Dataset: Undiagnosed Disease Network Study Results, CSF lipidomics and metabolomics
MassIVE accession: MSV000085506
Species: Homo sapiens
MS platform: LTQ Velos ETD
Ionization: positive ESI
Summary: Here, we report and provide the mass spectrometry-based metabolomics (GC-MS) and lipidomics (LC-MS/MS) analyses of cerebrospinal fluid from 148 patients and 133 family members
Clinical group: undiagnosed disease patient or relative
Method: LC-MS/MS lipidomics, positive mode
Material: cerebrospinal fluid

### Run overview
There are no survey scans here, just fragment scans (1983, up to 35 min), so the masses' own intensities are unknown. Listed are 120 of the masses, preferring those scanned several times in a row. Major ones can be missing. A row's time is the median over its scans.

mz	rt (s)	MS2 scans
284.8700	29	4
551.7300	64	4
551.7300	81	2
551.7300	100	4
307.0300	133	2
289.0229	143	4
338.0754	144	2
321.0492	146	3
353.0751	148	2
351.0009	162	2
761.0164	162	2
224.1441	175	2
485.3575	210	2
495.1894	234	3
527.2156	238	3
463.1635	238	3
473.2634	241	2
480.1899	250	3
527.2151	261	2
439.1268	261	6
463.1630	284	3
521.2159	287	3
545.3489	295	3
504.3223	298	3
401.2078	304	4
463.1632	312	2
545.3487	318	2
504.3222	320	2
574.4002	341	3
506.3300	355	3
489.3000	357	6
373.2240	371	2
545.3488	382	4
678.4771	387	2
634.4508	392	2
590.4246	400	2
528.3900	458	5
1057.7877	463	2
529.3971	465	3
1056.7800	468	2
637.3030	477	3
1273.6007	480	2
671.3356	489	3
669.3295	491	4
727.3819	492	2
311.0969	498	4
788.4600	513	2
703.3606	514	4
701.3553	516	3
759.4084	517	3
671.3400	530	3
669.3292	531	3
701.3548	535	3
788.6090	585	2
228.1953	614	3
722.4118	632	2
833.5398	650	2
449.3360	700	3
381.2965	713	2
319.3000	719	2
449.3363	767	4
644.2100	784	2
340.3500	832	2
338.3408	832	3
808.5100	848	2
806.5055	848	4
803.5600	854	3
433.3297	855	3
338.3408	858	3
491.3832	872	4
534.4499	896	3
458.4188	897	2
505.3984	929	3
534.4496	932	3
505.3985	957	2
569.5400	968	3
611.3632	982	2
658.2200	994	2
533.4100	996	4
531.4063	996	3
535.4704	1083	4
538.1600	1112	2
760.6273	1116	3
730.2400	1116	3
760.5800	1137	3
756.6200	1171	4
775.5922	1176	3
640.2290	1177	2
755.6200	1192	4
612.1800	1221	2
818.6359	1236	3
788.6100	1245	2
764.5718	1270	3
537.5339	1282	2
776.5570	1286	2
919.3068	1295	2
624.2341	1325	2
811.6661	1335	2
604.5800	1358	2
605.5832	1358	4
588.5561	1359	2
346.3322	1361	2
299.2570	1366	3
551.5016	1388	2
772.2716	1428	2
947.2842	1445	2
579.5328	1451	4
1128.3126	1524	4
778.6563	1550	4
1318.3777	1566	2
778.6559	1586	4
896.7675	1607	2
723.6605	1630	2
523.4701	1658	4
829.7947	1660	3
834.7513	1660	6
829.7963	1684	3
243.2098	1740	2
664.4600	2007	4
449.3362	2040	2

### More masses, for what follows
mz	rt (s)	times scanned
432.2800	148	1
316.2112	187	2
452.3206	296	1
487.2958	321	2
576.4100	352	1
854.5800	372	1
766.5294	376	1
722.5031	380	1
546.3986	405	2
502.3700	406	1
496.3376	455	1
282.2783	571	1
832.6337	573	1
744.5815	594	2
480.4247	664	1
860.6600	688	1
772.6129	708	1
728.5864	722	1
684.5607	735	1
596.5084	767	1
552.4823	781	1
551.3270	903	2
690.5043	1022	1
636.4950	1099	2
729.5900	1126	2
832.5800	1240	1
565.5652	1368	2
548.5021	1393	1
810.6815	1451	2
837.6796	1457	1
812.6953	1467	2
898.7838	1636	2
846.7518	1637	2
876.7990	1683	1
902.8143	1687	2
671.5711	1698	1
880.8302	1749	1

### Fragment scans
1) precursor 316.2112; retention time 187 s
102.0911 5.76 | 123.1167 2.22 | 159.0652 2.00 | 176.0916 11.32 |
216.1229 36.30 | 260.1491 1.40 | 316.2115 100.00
[M+H]+ of C16H29NO5; best candidate, uncertain: COC(=O)CCC(=O)OCCN1C(C)(C)CC(O)CC1(C)C. (p = 0.64).
Structure candidates for C16H29NO5 [M+H]+, most likely first:
  COC(=O)CCC(=O)OCCN1C(C)(C)CC(O)CC1(C)C 64%
  C=C(CC(=O)OC)OOCCN1C(C)(C)CC(O)CC1(C)C 6%
  COC(=O)CCC(=O)OCCN1C(C)(C)CCC(O)C1(C)C 3%
  none of these 27%
Peaks:
  102.0911: C5H12NO+
  123.1167: C9H15+
  159.0652: C7H11O4+
  176.0916: C7H14NO4+
  216.1229: C10H18NO4+
  316.2115: C16H30NO5+ (precursor)

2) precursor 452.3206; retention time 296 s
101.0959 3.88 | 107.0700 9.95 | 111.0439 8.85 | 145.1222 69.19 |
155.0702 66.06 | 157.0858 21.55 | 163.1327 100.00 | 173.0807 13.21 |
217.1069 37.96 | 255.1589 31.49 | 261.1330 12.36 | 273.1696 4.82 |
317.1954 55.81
[M+NH4]+ of C22H42O8, probably Bis[2-(2-butoxyethoxy)ethyl] hexandioate, CCCCOCCOCCOC(=O)CCCCC(=O)OCCOCCOCCCC. (p = 0.72).
Structure candidates for C22H42O8 [M+NH4]+, most likely first:
  Bis[2-(2-butoxyethoxy)ethyl] hexandioate, CCCCOCCOCCOC(=O)CCCCC(=O)OCCOCCOCCCC 72%
  bis[2-[2-(2-methylpropoxy)ethoxy]ethyl] hexanedioate, CC(C)COCCOCCOC(=O)CCCCC(=O)OCCOCCOCC(C)C 7%
  bis[2-(2-butoxyethoxy)ethyl] 3-methylpentanedioate, CCCCOCCOCCOC(=O)CC(C)CC(=O)OCCOCCOCCCC 3%
  none of these 18%
Peaks:
  107.0700: C4H11O3+
  111.0439: C6H7O2+
  145.1222: C8H17O2+ (*CCOCCOCCCC)
  155.0702: C8H11O3+
  157.0858: C8H13O3+
  163.1327: C8H19O3+ (*OCCOCCOCCCC)
  173.0807: C8H13O4+
  217.1069: C10H17O5+

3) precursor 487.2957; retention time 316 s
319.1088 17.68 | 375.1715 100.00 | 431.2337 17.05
[M+H]+ of C29H43O4P; best candidate, uncertain: CC(C)(C)c1cc2c(c(C(C)(C)C)c1)OP(=O)(O)Oc1c(cc(C(C)(C)C)cc1C(C)(C)C)C2. (p = 0.54).
Structure candidates for C29H43O4P [M+H]+, most likely first:
  CC(C)(C)c1cc2c(c(C(C)(C)C)c1)OP(=O)(O)Oc1c(cc(C(C)(C)C)cc1C(C)(C)C)C2 54%
  CC(C)(C)c1ccc2c(C(C)(C)C)c1Cc1c(C(C)(C)C)ccc(c1C(C)(C)C)OP(=O)(O)O2 4%
  COP1(=O)Oc2c(cc(C(C)(C)C)cc2C(C)(C)C)-c2cc(C(C)(C)C)cc(C(C)(C)C)c2O1 4%
  CC(C)(C)c1cc2c(c(C(C)(C)C)c1)Cc1c(cc(C(C)(C)C)cc1C(C)(C)C)OP(=O)(O)O2 4%
  none of these 34%
Peaks:
  319.1088: C17H20O4P+
  375.1715: C21H28O4P+
  431.2337: C25H36O4P+ (loss of C4H8)

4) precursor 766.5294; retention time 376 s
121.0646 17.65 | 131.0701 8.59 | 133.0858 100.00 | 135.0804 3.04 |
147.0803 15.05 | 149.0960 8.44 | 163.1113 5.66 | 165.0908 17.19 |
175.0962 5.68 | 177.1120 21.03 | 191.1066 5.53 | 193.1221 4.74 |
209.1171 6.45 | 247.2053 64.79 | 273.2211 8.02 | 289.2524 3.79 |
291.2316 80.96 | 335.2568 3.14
[M+NH4]+ of C39H72O13; a weak lead is CCCCCCCCCc1ccc(OCCOCCOCCOCCOCCOCCOCCOCCOCCOCCOCCOCCO)cc1 or something close to it. (p = 0.53).
Structure candidates for C39H72O13 [M+NH4]+, most likely first:
  CCCCCCCCCc1ccc(OCCOCCOCCOCCOCCOCCOCCOCCOCCOCCOCCOCCO)cc1 36%
  CCC(C)CCC(CC)c1ccc(OCCOCCOCCOCCOCCOCCOCCOCCOCCOCCOCCOCCO)cc1 4%
  CCCCCCC(C)(C)c1ccc(OCCOCCOCCOCCOCCOCCOCCOCCOCCOCCOCCOCCO)cc1 3%
  none of these 57%
Peaks:
  121.0646: C8H9O+
  131.0701: C6H11O3+
  133.0858: C6H13O3+
  147.0803: C10H11O+
  149.0960: C10H13O+
  163.1113: C11H15O+
  165.0908: C10H13O2+
  175.0962: C8H15O4+
  177.1120: C8H17O4+
  191.1066: C12H15O2+
  193.1221: C12H17O2+
  209.1171: C12H17O3+
  247.2053: C17H27O+
  273.2211: C19H29O+
  291.2316: C19H31O2+

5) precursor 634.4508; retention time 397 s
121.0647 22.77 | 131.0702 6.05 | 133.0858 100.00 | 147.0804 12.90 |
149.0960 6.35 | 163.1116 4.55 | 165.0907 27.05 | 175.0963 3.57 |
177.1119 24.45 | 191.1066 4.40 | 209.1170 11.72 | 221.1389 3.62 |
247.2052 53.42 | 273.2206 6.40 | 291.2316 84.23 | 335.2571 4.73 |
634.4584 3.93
[M+NH4]+ of C33H60O10; best candidate, uncertain: Nonoxynol-9, CCCCCCCCCc1ccc(OCCOCCOCCOCCOCCOCCOCCOCCOCCO)cc1. (p = 0.52). Likely class: Phenol ethers.
Structure candidates for C33H60O10 [M+NH4]+, most likely first:
  Nonoxynol-9, CCCCCCCCCc1ccc(OCCOCCOCCOCCOCCOCCOCCOCCOCCO)cc1 52%
  CCC(C)CCC(CC)c1ccc(OCCOCCOCCOCCOCCOCCOCCOCCOCCO)cc1 7%
  CCC(C)CC(C)(CC)c1ccc(OCCOCCOCCOCCOCCOCCOCCOCCOCCO)cc1 6%
  CCCCCCC(C)(C)c1ccc(OCCOCCOCCOCCOCCOCCOCCOCCOCCO)cc1 5%
  none of these 30%
Peaks:
  121.0647: C8H9O+
  131.0702: C6H11O3+
  133.0858: C6H13O3+
  147.0804: C10H11O+
  149.0960: C10H13O+
  163.1116: C11H15O+
  165.0907: C10H13O2+
  177.1119: C8H17O4+
  191.1066: C12H15O2+
  209.1170: C12H17O3+
  247.2052: C17H27O+
  273.2206: C19H29O+
  291.2316: C19H31O2+
  335.2571: C21H35O3+
  634.4584: C33H64NO10+ (precursor)

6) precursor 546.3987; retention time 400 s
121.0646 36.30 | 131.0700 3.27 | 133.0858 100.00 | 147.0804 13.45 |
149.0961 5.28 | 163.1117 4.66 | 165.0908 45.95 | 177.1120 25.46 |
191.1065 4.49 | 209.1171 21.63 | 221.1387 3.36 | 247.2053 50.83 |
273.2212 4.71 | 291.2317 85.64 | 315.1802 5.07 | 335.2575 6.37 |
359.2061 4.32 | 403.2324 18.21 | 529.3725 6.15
[M+NH4]+ of C29H52O8; a weak lead is CCCCCCCCCc1ccc(OCCOCCOCCOCCOCCOCCOCCO)cc1 or something close to it. (p = 0.51).
Structure candidates for C29H52O8 [M+NH4]+, most likely first:
  CCCCCCCCCc1ccc(OCCOCCOCCOCCOCCOCCOCCO)cc1 21%
  CCCCCCC(C)(C)c1ccc(OCCOCCOCCOCCOCCOCCOCCO)cc1 17%
  none of these 62%
Peaks:
  121.0646: C8H9O+
  147.0804: C10H11O+
  149.0961: C10H13O+
  163.1117: C11H15O+
  165.0908: C10H13O2+
  191.1065: C12H15O2+
  209.1171: C12H17O3+
  247.2053: C17H27O+
  273.2212: C19H29O+
  291.2317: C19H31O2+
  315.1802: C16H27O6+
  359.2061: C18H31O7+
  403.2324: C20H35O8+
  529.3725: C29H53O8+ (loss of NH3)

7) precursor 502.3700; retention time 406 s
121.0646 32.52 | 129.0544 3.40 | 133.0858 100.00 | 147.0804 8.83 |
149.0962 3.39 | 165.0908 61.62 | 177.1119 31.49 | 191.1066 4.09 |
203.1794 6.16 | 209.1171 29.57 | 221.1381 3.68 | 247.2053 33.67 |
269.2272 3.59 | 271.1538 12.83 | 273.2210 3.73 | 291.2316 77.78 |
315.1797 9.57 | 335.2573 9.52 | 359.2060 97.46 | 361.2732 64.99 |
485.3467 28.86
[M+NH4]+ of C27H48O7; a weak lead is CCCCCCCCCc1ccc(OCCOCCOCCOCCOCCOCCO)cc1 or something close to it. (p = 0.51).
Structure candidates for C27H48O7 [M+NH4]+, most likely first:
  CCCCCCCCCc1ccc(OCCOCCOCCOCCOCCOCCO)cc1 21%
  CCCCCCC(C)(C)c1ccc(OCCOCCOCCOCCOCCOCCO)cc1 9%
  none of these 70%
Peaks:
  121.0646: C8H9O+
  147.0804: C10H11O+
  165.0908: C10H13O2+
  191.1066: C12H15O2+
  203.1794: C15H23+
  209.1171: C12H17O3+
  247.2053: C17H27O+
  271.1538: C14H23O5+
  315.1797: C16H27O6+
  359.2060: C18H31O7+
  485.3467: C27H49O7+ (loss of NH3)

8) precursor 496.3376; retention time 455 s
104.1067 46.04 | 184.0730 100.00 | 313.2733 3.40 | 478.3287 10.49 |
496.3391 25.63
Fragments are those of a lysophosphatidylcholine. Mass fits LPC 16:0, C24H50NO7P, as [M+H]+.
Peaks:
  104.1067: C5H14NO+
  184.0730: C5H15NO4P+
  478.3287: C24H49NO6P+ (loss of H2O)
  496.3391: C24H51NO7P+ (precursor)

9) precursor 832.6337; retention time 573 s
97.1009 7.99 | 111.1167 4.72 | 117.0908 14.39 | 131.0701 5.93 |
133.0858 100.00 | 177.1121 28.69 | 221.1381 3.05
[M+NH4]+ of C42H86O14; a weak lead is CCCCCCCCCCCCCCCCOCCOCCOCCOCCOCCOCCOCCOCCOCCOCCOCCOCCOCCO or something close to it. (p = 0.56).
Peaks:
  97.1009: C7H13+
  111.1167: C8H15+
  117.0908: C6H13O2+
  131.0701: C6H11O3+
  133.0858: C6H13O3+
  177.1121: C8H17O4+

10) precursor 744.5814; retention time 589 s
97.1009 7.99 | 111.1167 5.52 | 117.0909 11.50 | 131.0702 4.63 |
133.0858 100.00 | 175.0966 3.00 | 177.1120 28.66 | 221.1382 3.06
[M+NH4]+ of C38H78O12; a weak lead is CCCCCCCCCCCCCCCCOCCOCCOCCOCCOCCOCCOCCOCCOCCOCCOCCO or something close to it. (p = 0.62). Likely class: Organooxygen compounds.
Peaks:
  97.1009: C7H13+
  111.1167: C8H15+
  117.0909: C6H13O2+
  131.0702: C6H11O3+
  133.0858: C6H13O3+
  177.1120: C8H17O4+

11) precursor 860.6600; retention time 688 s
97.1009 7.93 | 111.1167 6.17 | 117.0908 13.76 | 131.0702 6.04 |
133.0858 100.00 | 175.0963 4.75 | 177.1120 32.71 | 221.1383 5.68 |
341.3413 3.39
[M+NH4]+ of C44H90O14; a weak lead is CCCCCCCCCCCCCCCCCCOCCOCCOCCOCCOCCOCCOCCOCCOCCOCCOCCOCCOCCO or something close to it. (p = 0.54).
Peaks:
  97.1009: C7H13+
  111.1167: C8H15+
  117.0908: C6H13O2+
  131.0702: C6H11O3+
  133.0858: C6H13O3+
  175.0963: C8H15O4+
  177.1120: C8H17O4+
  221.1383: C10H21O5+

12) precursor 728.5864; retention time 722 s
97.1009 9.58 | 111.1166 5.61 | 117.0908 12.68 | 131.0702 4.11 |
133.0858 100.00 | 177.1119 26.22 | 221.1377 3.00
[M+NH4]+ of C38H78O11; a weak lead is CCCCCCCCCCCCCCCCCCOCCOCCOCCOCCOCCOCCOCCOCCOCCOCCO or something close to it. (p = 0.63).
Peaks:
  97.1009: C7H13+
  111.1166: C8H15+
  117.0908: C6H13O2+
  131.0702: C6H11O3+

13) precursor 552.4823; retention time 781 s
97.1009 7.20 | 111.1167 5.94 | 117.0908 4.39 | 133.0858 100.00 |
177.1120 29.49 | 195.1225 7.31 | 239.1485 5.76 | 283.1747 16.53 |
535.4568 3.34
[M+NH4]+ of C30H62O7; a weak lead is CCCCCCCCCCCCCCCCCCOCCOCCOCCOCCOCCOCCO or something close to it. (p = 0.56).
Peaks:
  97.1009: C7H13+
  111.1167: C8H15+
  117.0908: C6H13O2+
  195.1225: C8H19O5+
  239.1485: C10H23O6+
  283.1747: C12H27O7+

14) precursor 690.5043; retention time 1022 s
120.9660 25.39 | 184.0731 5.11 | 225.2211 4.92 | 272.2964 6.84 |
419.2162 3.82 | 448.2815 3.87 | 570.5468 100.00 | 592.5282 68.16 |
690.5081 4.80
A weak lead: PC 29:1, C37H72NO8P, [M+H]+. (p = 0.63).
Peaks:
  184.0731: C5H15NO4P+
  225.2211: C15H29O+
  570.5468: C35H72NO4+
  592.5282: C37H70NO4+ (loss of H3PO4)
  690.5081: C37H73NO8P+ (precursor)

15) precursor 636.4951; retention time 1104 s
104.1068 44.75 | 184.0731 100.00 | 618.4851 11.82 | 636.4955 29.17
LPC 26:0, C34H70NO7P, [M+H]+ (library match).
Peaks:
  104.1068: C5H14NO+
  184.0731: C5H15NO4P+
  636.4955: C34H71NO7P+ (precursor)

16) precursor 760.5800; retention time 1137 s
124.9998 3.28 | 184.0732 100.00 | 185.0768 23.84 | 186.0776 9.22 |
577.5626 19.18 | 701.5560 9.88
Fragments are those of a phosphatidylcholine. Mass fits PC 34:1, C42H82NO8P, as [M+H]+. Sum composition; the individual chains are not resolved.
Peaks:
  184.0732: C5H15NO4P+

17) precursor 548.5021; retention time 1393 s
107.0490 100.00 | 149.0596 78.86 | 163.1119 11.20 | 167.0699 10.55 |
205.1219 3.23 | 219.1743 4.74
Likely Irganox 1076, CCCCCCCCCCCCCCCCCCOC(=O)CCc1cc(C(C)(C)C)c(O)c(C(C)(C)C)c1 or a close isomer (C35H62O3, [M+NH4]+). (p = 0.82). Likely class: Fatty Acyls.
Peaks:
  107.0490: C7H7O+
  149.0596: C9H9O2+
  163.1119: C11H15O+
  167.0699: C9H11O3+
  219.1743: C15H23O+

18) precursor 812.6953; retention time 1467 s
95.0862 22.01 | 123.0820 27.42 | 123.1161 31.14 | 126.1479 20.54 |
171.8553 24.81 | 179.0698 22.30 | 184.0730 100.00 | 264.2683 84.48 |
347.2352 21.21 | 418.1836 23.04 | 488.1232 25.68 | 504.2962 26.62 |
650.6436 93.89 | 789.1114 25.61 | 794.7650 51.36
[M+H]+ of HexCer 18:1;O2/24:0, C48H93NO8 (rule-based lipid annotation).
Peaks:
  95.0862: C7H11+
  123.1161: C9H15+
  179.0698: C10H11O3+
  264.2683: C18H34N+
  650.6436: C42H84NO3+

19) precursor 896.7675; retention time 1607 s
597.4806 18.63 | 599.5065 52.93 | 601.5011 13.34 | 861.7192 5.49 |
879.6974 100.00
Level 3: TG 54:6 | C57H98O6 | [M+NH4]+.

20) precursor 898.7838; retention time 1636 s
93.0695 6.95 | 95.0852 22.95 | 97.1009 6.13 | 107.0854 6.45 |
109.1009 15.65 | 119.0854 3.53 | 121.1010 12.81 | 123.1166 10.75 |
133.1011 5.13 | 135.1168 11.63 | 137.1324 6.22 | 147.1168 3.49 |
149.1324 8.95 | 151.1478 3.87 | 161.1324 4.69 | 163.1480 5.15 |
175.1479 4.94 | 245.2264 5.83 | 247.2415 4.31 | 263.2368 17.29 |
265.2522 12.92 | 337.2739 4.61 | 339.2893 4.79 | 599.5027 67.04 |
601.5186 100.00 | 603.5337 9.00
Level 3: TG 54:5 | C57H100O6 | [M+NH4]+. Sum composition; the individual chains are not resolved.
Peaks:
  93.0695: C7H9+
  95.0852: C7H11+
  97.1009: C7H13+
  107.0854: C8H11+
  109.1009: C8H13+
  121.1010: C9H13+
  123.1166: C9H15+
  133.1011: C10H13+
  135.1168: C10H15+
  137.1324: C10H17+
  149.1324: C11H17+
  161.1324: C12H17+
  163.1480: C12H19+
  175.1479: C13H19+
  245.2264: C18H29+
  247.2415: C18H31+
  263.2368: C18H31O+
  265.2522: C18H33O+
  337.2739: C21H37O3+
  339.2893: C21H39O3+
  599.5027: C39H67O4+
  601.5186: C39H69O4+
  603.5337: C39H71O4+

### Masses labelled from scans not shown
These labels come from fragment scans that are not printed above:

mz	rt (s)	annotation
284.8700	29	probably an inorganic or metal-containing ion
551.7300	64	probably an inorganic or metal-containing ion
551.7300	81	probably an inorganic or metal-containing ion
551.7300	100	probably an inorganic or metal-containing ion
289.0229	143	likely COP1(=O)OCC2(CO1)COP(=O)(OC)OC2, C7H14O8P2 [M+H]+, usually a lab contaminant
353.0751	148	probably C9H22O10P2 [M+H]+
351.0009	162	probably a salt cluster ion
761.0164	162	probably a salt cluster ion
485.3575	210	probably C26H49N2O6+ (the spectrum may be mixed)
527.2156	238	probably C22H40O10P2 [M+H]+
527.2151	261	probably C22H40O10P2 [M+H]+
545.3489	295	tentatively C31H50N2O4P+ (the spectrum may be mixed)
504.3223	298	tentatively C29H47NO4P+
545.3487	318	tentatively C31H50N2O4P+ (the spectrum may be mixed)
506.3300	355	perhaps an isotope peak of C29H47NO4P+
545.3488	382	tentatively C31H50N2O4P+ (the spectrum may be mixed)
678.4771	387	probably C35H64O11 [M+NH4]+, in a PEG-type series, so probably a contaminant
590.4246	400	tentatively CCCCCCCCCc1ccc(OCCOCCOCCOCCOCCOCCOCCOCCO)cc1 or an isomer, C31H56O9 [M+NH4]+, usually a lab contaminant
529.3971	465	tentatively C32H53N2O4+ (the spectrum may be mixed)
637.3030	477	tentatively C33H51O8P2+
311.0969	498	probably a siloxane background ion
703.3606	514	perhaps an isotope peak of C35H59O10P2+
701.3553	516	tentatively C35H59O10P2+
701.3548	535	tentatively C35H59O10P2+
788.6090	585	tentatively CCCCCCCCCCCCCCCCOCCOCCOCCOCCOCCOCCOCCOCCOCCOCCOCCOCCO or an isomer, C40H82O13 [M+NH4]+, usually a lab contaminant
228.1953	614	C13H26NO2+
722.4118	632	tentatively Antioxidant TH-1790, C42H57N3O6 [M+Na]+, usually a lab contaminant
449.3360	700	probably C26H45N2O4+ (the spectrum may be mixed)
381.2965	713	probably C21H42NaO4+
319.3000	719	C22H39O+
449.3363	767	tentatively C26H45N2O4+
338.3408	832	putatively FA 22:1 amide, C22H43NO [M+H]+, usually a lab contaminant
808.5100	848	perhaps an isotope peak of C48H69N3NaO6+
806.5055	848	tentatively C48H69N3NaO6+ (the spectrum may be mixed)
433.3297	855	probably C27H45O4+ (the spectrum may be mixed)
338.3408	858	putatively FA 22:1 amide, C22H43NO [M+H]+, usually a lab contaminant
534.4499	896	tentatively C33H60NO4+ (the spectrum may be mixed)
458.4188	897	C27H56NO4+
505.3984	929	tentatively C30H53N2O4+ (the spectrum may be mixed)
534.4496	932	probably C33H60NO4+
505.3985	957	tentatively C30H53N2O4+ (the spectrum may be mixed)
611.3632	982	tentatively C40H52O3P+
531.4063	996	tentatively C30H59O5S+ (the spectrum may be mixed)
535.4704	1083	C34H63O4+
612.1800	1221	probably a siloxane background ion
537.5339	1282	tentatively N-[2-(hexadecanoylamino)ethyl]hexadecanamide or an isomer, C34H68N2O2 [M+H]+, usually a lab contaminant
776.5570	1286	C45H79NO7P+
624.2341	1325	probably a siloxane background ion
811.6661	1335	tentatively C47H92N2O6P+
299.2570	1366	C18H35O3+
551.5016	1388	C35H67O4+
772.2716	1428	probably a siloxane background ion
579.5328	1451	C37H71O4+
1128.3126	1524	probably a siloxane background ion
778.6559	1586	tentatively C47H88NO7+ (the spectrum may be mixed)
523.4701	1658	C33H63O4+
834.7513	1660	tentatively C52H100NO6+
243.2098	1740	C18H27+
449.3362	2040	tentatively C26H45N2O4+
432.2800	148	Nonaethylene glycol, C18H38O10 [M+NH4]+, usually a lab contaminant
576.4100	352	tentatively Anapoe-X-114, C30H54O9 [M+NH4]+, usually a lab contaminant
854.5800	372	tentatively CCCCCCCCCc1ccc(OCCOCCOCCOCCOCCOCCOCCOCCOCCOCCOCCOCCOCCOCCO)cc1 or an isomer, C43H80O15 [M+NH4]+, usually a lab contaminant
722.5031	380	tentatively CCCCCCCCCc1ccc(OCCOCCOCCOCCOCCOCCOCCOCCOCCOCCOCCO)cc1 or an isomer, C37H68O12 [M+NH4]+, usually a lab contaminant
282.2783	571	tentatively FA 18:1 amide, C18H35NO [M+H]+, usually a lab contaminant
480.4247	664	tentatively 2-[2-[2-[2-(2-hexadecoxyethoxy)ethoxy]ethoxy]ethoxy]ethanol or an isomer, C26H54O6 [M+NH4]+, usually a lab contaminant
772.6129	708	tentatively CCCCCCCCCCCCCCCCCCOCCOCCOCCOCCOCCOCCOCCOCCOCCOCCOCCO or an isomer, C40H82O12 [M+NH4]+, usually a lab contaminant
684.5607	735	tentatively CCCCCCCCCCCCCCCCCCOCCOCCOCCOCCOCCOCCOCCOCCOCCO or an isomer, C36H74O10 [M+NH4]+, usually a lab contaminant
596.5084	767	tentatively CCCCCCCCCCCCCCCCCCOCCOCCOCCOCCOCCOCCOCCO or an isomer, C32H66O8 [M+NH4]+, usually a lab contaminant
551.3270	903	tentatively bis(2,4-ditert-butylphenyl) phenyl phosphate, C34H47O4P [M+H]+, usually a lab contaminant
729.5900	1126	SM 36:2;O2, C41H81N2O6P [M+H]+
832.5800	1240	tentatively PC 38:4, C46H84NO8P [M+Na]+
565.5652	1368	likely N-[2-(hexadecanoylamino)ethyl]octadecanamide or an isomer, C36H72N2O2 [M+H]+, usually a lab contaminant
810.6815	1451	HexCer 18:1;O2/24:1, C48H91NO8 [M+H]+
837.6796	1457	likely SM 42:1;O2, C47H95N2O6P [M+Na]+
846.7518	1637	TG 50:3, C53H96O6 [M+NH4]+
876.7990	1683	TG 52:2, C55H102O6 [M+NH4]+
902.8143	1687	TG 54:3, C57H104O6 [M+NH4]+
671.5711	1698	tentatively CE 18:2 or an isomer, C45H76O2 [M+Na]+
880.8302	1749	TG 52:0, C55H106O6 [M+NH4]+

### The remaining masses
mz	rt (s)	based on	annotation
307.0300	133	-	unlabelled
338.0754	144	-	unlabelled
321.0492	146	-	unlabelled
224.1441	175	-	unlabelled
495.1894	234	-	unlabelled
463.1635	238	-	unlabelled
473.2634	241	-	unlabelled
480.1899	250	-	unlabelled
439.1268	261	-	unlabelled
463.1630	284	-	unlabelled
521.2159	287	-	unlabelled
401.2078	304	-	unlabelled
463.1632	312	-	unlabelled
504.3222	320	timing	probably [M+NH4]+ of the molecule that gives 487.2958 (C29H43O4P), usually a lab contaminant
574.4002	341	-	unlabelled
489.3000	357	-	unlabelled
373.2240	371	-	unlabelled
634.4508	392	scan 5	tentatively Nonoxynol-9, C33H60O10 [M+NH4]+, usually a lab contaminant
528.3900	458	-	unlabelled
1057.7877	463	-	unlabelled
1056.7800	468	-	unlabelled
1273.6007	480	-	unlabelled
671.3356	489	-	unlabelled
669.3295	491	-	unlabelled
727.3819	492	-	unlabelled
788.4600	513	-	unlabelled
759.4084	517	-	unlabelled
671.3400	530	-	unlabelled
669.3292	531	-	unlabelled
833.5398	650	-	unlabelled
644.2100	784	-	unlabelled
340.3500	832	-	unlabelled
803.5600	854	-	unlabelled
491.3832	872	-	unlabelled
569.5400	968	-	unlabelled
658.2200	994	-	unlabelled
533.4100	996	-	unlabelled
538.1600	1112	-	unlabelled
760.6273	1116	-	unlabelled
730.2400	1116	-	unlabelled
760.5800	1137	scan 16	PC 34:1, C42H82NO8P [M+H]+
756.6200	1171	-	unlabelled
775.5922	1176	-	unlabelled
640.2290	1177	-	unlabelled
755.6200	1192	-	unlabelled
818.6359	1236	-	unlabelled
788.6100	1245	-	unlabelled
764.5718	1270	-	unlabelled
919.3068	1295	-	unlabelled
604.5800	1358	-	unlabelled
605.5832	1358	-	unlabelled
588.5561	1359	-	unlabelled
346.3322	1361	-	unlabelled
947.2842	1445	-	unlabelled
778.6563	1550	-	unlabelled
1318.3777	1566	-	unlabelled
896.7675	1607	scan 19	TG 54:6, C57H98O6 [M+NH4]+
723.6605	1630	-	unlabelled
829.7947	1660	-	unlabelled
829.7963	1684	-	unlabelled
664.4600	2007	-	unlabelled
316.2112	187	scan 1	tentatively COC(=O)CCC(=O)OCCN1C(C)(C)CC(O)CC1(C)C, C16H29NO5 [M+H]+, usually a lab contaminant
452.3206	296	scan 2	likely Bis[2-(2-butoxyethoxy)ethyl] hexandioate, C22H42O8 [M+NH4]+, usually a lab contaminant
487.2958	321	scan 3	tentatively CC(C)(C)c1cc2c(c(C(C)(C)C)c1)OP(=O)(O)Oc1c(cc(C(C)(C)C)cc1C(C)(C)C)C2, C29H43O4P [M+H]+, usually a lab contaminant
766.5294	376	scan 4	tentatively CCCCCCCCCc1ccc(OCCOCCOCCOCCOCCOCCOCCOCCOCCOCCOCCOCCO)cc1 or an isomer, C39H72O13 [M+NH4]+, usually a lab contaminant
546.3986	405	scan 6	tentatively CCCCCCCCCc1ccc(OCCOCCOCCOCCOCCOCCOCCO)cc1 or an isomer, C29H52O8 [M+NH4]+, usually a lab contaminant
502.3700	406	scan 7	tentatively CCCCCCCCCc1ccc(OCCOCCOCCOCCOCCOCCO)cc1 or an isomer, C27H48O7 [M+NH4]+, usually a lab contaminant
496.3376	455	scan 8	LPC 16:0, C24H50NO7P [M+H]+
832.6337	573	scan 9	tentatively CCCCCCCCCCCCCCCCOCCOCCOCCOCCOCCOCCOCCOCCOCCOCCOCCOCCOCCO or an isomer, C42H86O14 [M+NH4]+, usually a lab contaminant
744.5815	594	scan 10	tentatively CCCCCCCCCCCCCCCCOCCOCCOCCOCCOCCOCCOCCOCCOCCOCCOCCO or an isomer, C38H78O12 [M+NH4]+, usually a lab contaminant
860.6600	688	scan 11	tentatively CCCCCCCCCCCCCCCCCCOCCOCCOCCOCCOCCOCCOCCOCCOCCOCCOCCOCCOCCO or an isomer, C44H90O14 [M+NH4]+, usually a lab contaminant
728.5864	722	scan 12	tentatively CCCCCCCCCCCCCCCCCCOCCOCCOCCOCCOCCOCCOCCOCCOCCOCCO or an isomer, C38H78O11 [M+NH4]+, usually a lab contaminant
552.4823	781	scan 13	tentatively CCCCCCCCCCCCCCCCCCOCCOCCOCCOCCOCCOCCO or an isomer, C30H62O7 [M+NH4]+, usually a lab contaminant
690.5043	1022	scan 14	tentatively PC 29:1, C37H72NO8P [M+H]+
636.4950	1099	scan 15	putatively LPC 26:0, C34H70NO7P [M+H]+
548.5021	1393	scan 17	likely Irganox 1076 or an isomer, C35H62O3 [M+NH4]+, usually a lab contaminant
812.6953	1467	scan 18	HexCer 18:1;O2/24:0, C48H93NO8 [M+H]+
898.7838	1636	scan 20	TG 54:5, C57H100O6 [M+NH4]+

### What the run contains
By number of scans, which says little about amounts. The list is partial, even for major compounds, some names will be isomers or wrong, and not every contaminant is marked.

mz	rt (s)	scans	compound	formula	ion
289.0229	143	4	likely COP1(=O)OCC2(CO1)COP(=O)(OC)OC2, usually a lab contaminant	C7H14O8P2	[M+H]+
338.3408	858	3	putatively FA 22:1 amide, usually a lab contaminant	C22H43NO	[M+H]+
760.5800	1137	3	PC 34:1	C42H82NO8P	[M+H]+
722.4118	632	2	tentatively Antioxidant TH-1790, usually a lab contaminant	C42H57N3O6	[M+Na]+
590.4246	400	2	tentatively CCCCCCCCCc1ccc(OCCOCCOCCOCCOCCOCCOCCOCCO)cc1 or an isomer, usually a lab contaminant	C31H56O9	[M+NH4]+
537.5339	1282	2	tentatively N-[2-(hexadecanoylamino)ethyl]hexadecanamide or an isomer, usually a lab contaminant	C34H68N2O2	[M+H]+
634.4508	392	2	tentatively Nonoxynol-9, usually a lab contaminant	C33H60O10	[M+NH4]+
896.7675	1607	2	TG 54:6	C57H98O6	[M+NH4]+
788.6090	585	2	tentatively CCCCCCCCCCCCCCCCOCCOCCOCCOCCOCCOCCOCCOCCOCCOCCOCCOCCO or an isomer, usually a lab contaminant	C40H82O13	[M+NH4]+
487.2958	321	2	tentatively CC(C)(C)c1cc2c(c(C(C)(C)C)c1)OP(=O)(O)Oc1c(cc(C(C)(C)C)cc1C(C)(C)C)C2, usually a lab contaminant	C29H43O4P	[M+H]+
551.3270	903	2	tentatively bis(2,4-ditert-butylphenyl) phenyl phosphate, usually a lab contaminant	C34H47O4P	[M+H]+
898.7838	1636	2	TG 54:5	C57H100O6	[M+NH4]+
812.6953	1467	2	HexCer 18:1;O2/24:0	C48H93NO8	[M+H]+
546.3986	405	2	tentatively CCCCCCCCCc1ccc(OCCOCCOCCOCCOCCOCCOCCO)cc1 or an isomer, usually a lab contaminant	C29H52O8	[M+NH4]+
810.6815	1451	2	HexCer 18:1;O2/24:1	C48H91NO8	[M+H]+
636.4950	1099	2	putatively LPC 26:0	C34H70NO7P	[M+H]+
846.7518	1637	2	TG 50:3	C53H96O6	[M+NH4]+
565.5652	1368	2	likely N-[2-(hexadecanoylamino)ethyl]octadecanamide or an isomer, usually a lab contaminant	C36H72N2O2	[M+H]+
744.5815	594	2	tentatively CCCCCCCCCCCCCCCCOCCOCCOCCOCCOCCOCCOCCOCCOCCOCCOCCO or an isomer, usually a lab contaminant	C38H78O12	[M+NH4]+
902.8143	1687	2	TG 54:3	C57H104O6	[M+NH4]+
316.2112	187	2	tentatively COC(=O)CCC(=O)OCCN1C(C)(C)CC(O)CC1(C)C, usually a lab contaminant	C16H29NO5	[M+H]+
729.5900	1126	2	SM 36:2;O2	C41H81N2O6P	[M+H]+
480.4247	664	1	tentatively 2-[2-[2-[2-(2-hexadecoxyethoxy)ethoxy]ethoxy]ethoxy]ethanol or an isomer, usually a lab contaminant	C26H54O6	[M+NH4]+
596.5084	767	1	tentatively CCCCCCCCCCCCCCCCCCOCCOCCOCCOCCOCCOCCOCCO or an isomer, usually a lab contaminant	C32H66O8	[M+NH4]+
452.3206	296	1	likely Bis[2-(2-butoxyethoxy)ethyl] hexandioate, usually a lab contaminant	C22H42O8	[M+NH4]+
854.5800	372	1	tentatively CCCCCCCCCc1ccc(OCCOCCOCCOCCOCCOCCOCCOCCOCCOCCOCCOCCOCCOCCO)cc1 or an isomer, usually a lab contaminant	C43H80O15	[M+NH4]+
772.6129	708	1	tentatively CCCCCCCCCCCCCCCCCCOCCOCCOCCOCCOCCOCCOCCOCCOCCOCCOCCO or an isomer, usually a lab contaminant	C40H82O12	[M+NH4]+
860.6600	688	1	tentatively CCCCCCCCCCCCCCCCCCOCCOCCOCCOCCOCCOCCOCCOCCOCCOCCOCCOCCOCCO or an isomer, usually a lab contaminant	C44H90O14	[M+NH4]+
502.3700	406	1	tentatively CCCCCCCCCc1ccc(OCCOCCOCCOCCOCCOCCO)cc1 or an isomer, usually a lab contaminant	C27H48O7	[M+NH4]+
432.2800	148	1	Nonaethylene glycol, usually a lab contaminant	C18H38O10	[M+NH4]+
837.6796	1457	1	likely SM 42:1;O2	C47H95N2O6P	[M+Na]+
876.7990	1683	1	TG 52:2	C55H102O6	[M+NH4]+
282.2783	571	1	tentatively FA 18:1 amide, usually a lab contaminant	C18H35NO	[M+H]+
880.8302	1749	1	TG 52:0	C55H106O6	[M+NH4]+
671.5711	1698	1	tentatively CE 18:2 or an isomer	C45H76O2	[M+Na]+
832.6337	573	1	tentatively CCCCCCCCCCCCCCCCOCCOCCOCCOCCOCCOCCOCCOCCOCCOCCOCCOCCOCCO or an isomer, usually a lab contaminant	C42H86O14	[M+NH4]+
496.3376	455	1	LPC 16:0	C24H50NO7P	[M+H]+
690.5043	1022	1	tentatively PC 29:1	C37H72NO8P	[M+H]+
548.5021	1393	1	likely Irganox 1076 or an isomer, usually a lab contaminant	C35H62O3	[M+NH4]+
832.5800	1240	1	tentatively PC 38:4	C46H84NO8P	[M+Na]+
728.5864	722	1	tentatively CCCCCCCCCCCCCCCCCCOCCOCCOCCOCCOCCOCCOCCOCCOCCOCCO or an isomer, usually a lab contaminant	C38H78O11	[M+NH4]+
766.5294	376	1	tentatively CCCCCCCCCc1ccc(OCCOCCOCCOCCOCCOCCOCCOCCOCCOCCOCCOCCO)cc1 or an isomer, usually a lab contaminant	C39H72O13	[M+NH4]+
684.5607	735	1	tentatively CCCCCCCCCCCCCCCCCCOCCOCCOCCOCCOCCOCCOCCOCCOCCO or an isomer, usually a lab contaminant	C36H74O10	[M+NH4]+
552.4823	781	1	tentatively CCCCCCCCCCCCCCCCCCOCCOCCOCCOCCOCCOCCO or an isomer, usually a lab contaminant	C30H62O7	[M+NH4]+
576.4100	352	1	tentatively Anapoe-X-114, usually a lab contaminant	C30H54O9	[M+NH4]+
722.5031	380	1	tentatively CCCCCCCCCc1ccc(OCCOCCOCCOCCOCCOCCOCCOCCOCCOCCOCCO)cc1 or an isomer, usually a lab contaminant	C37H68O12	[M+NH4]+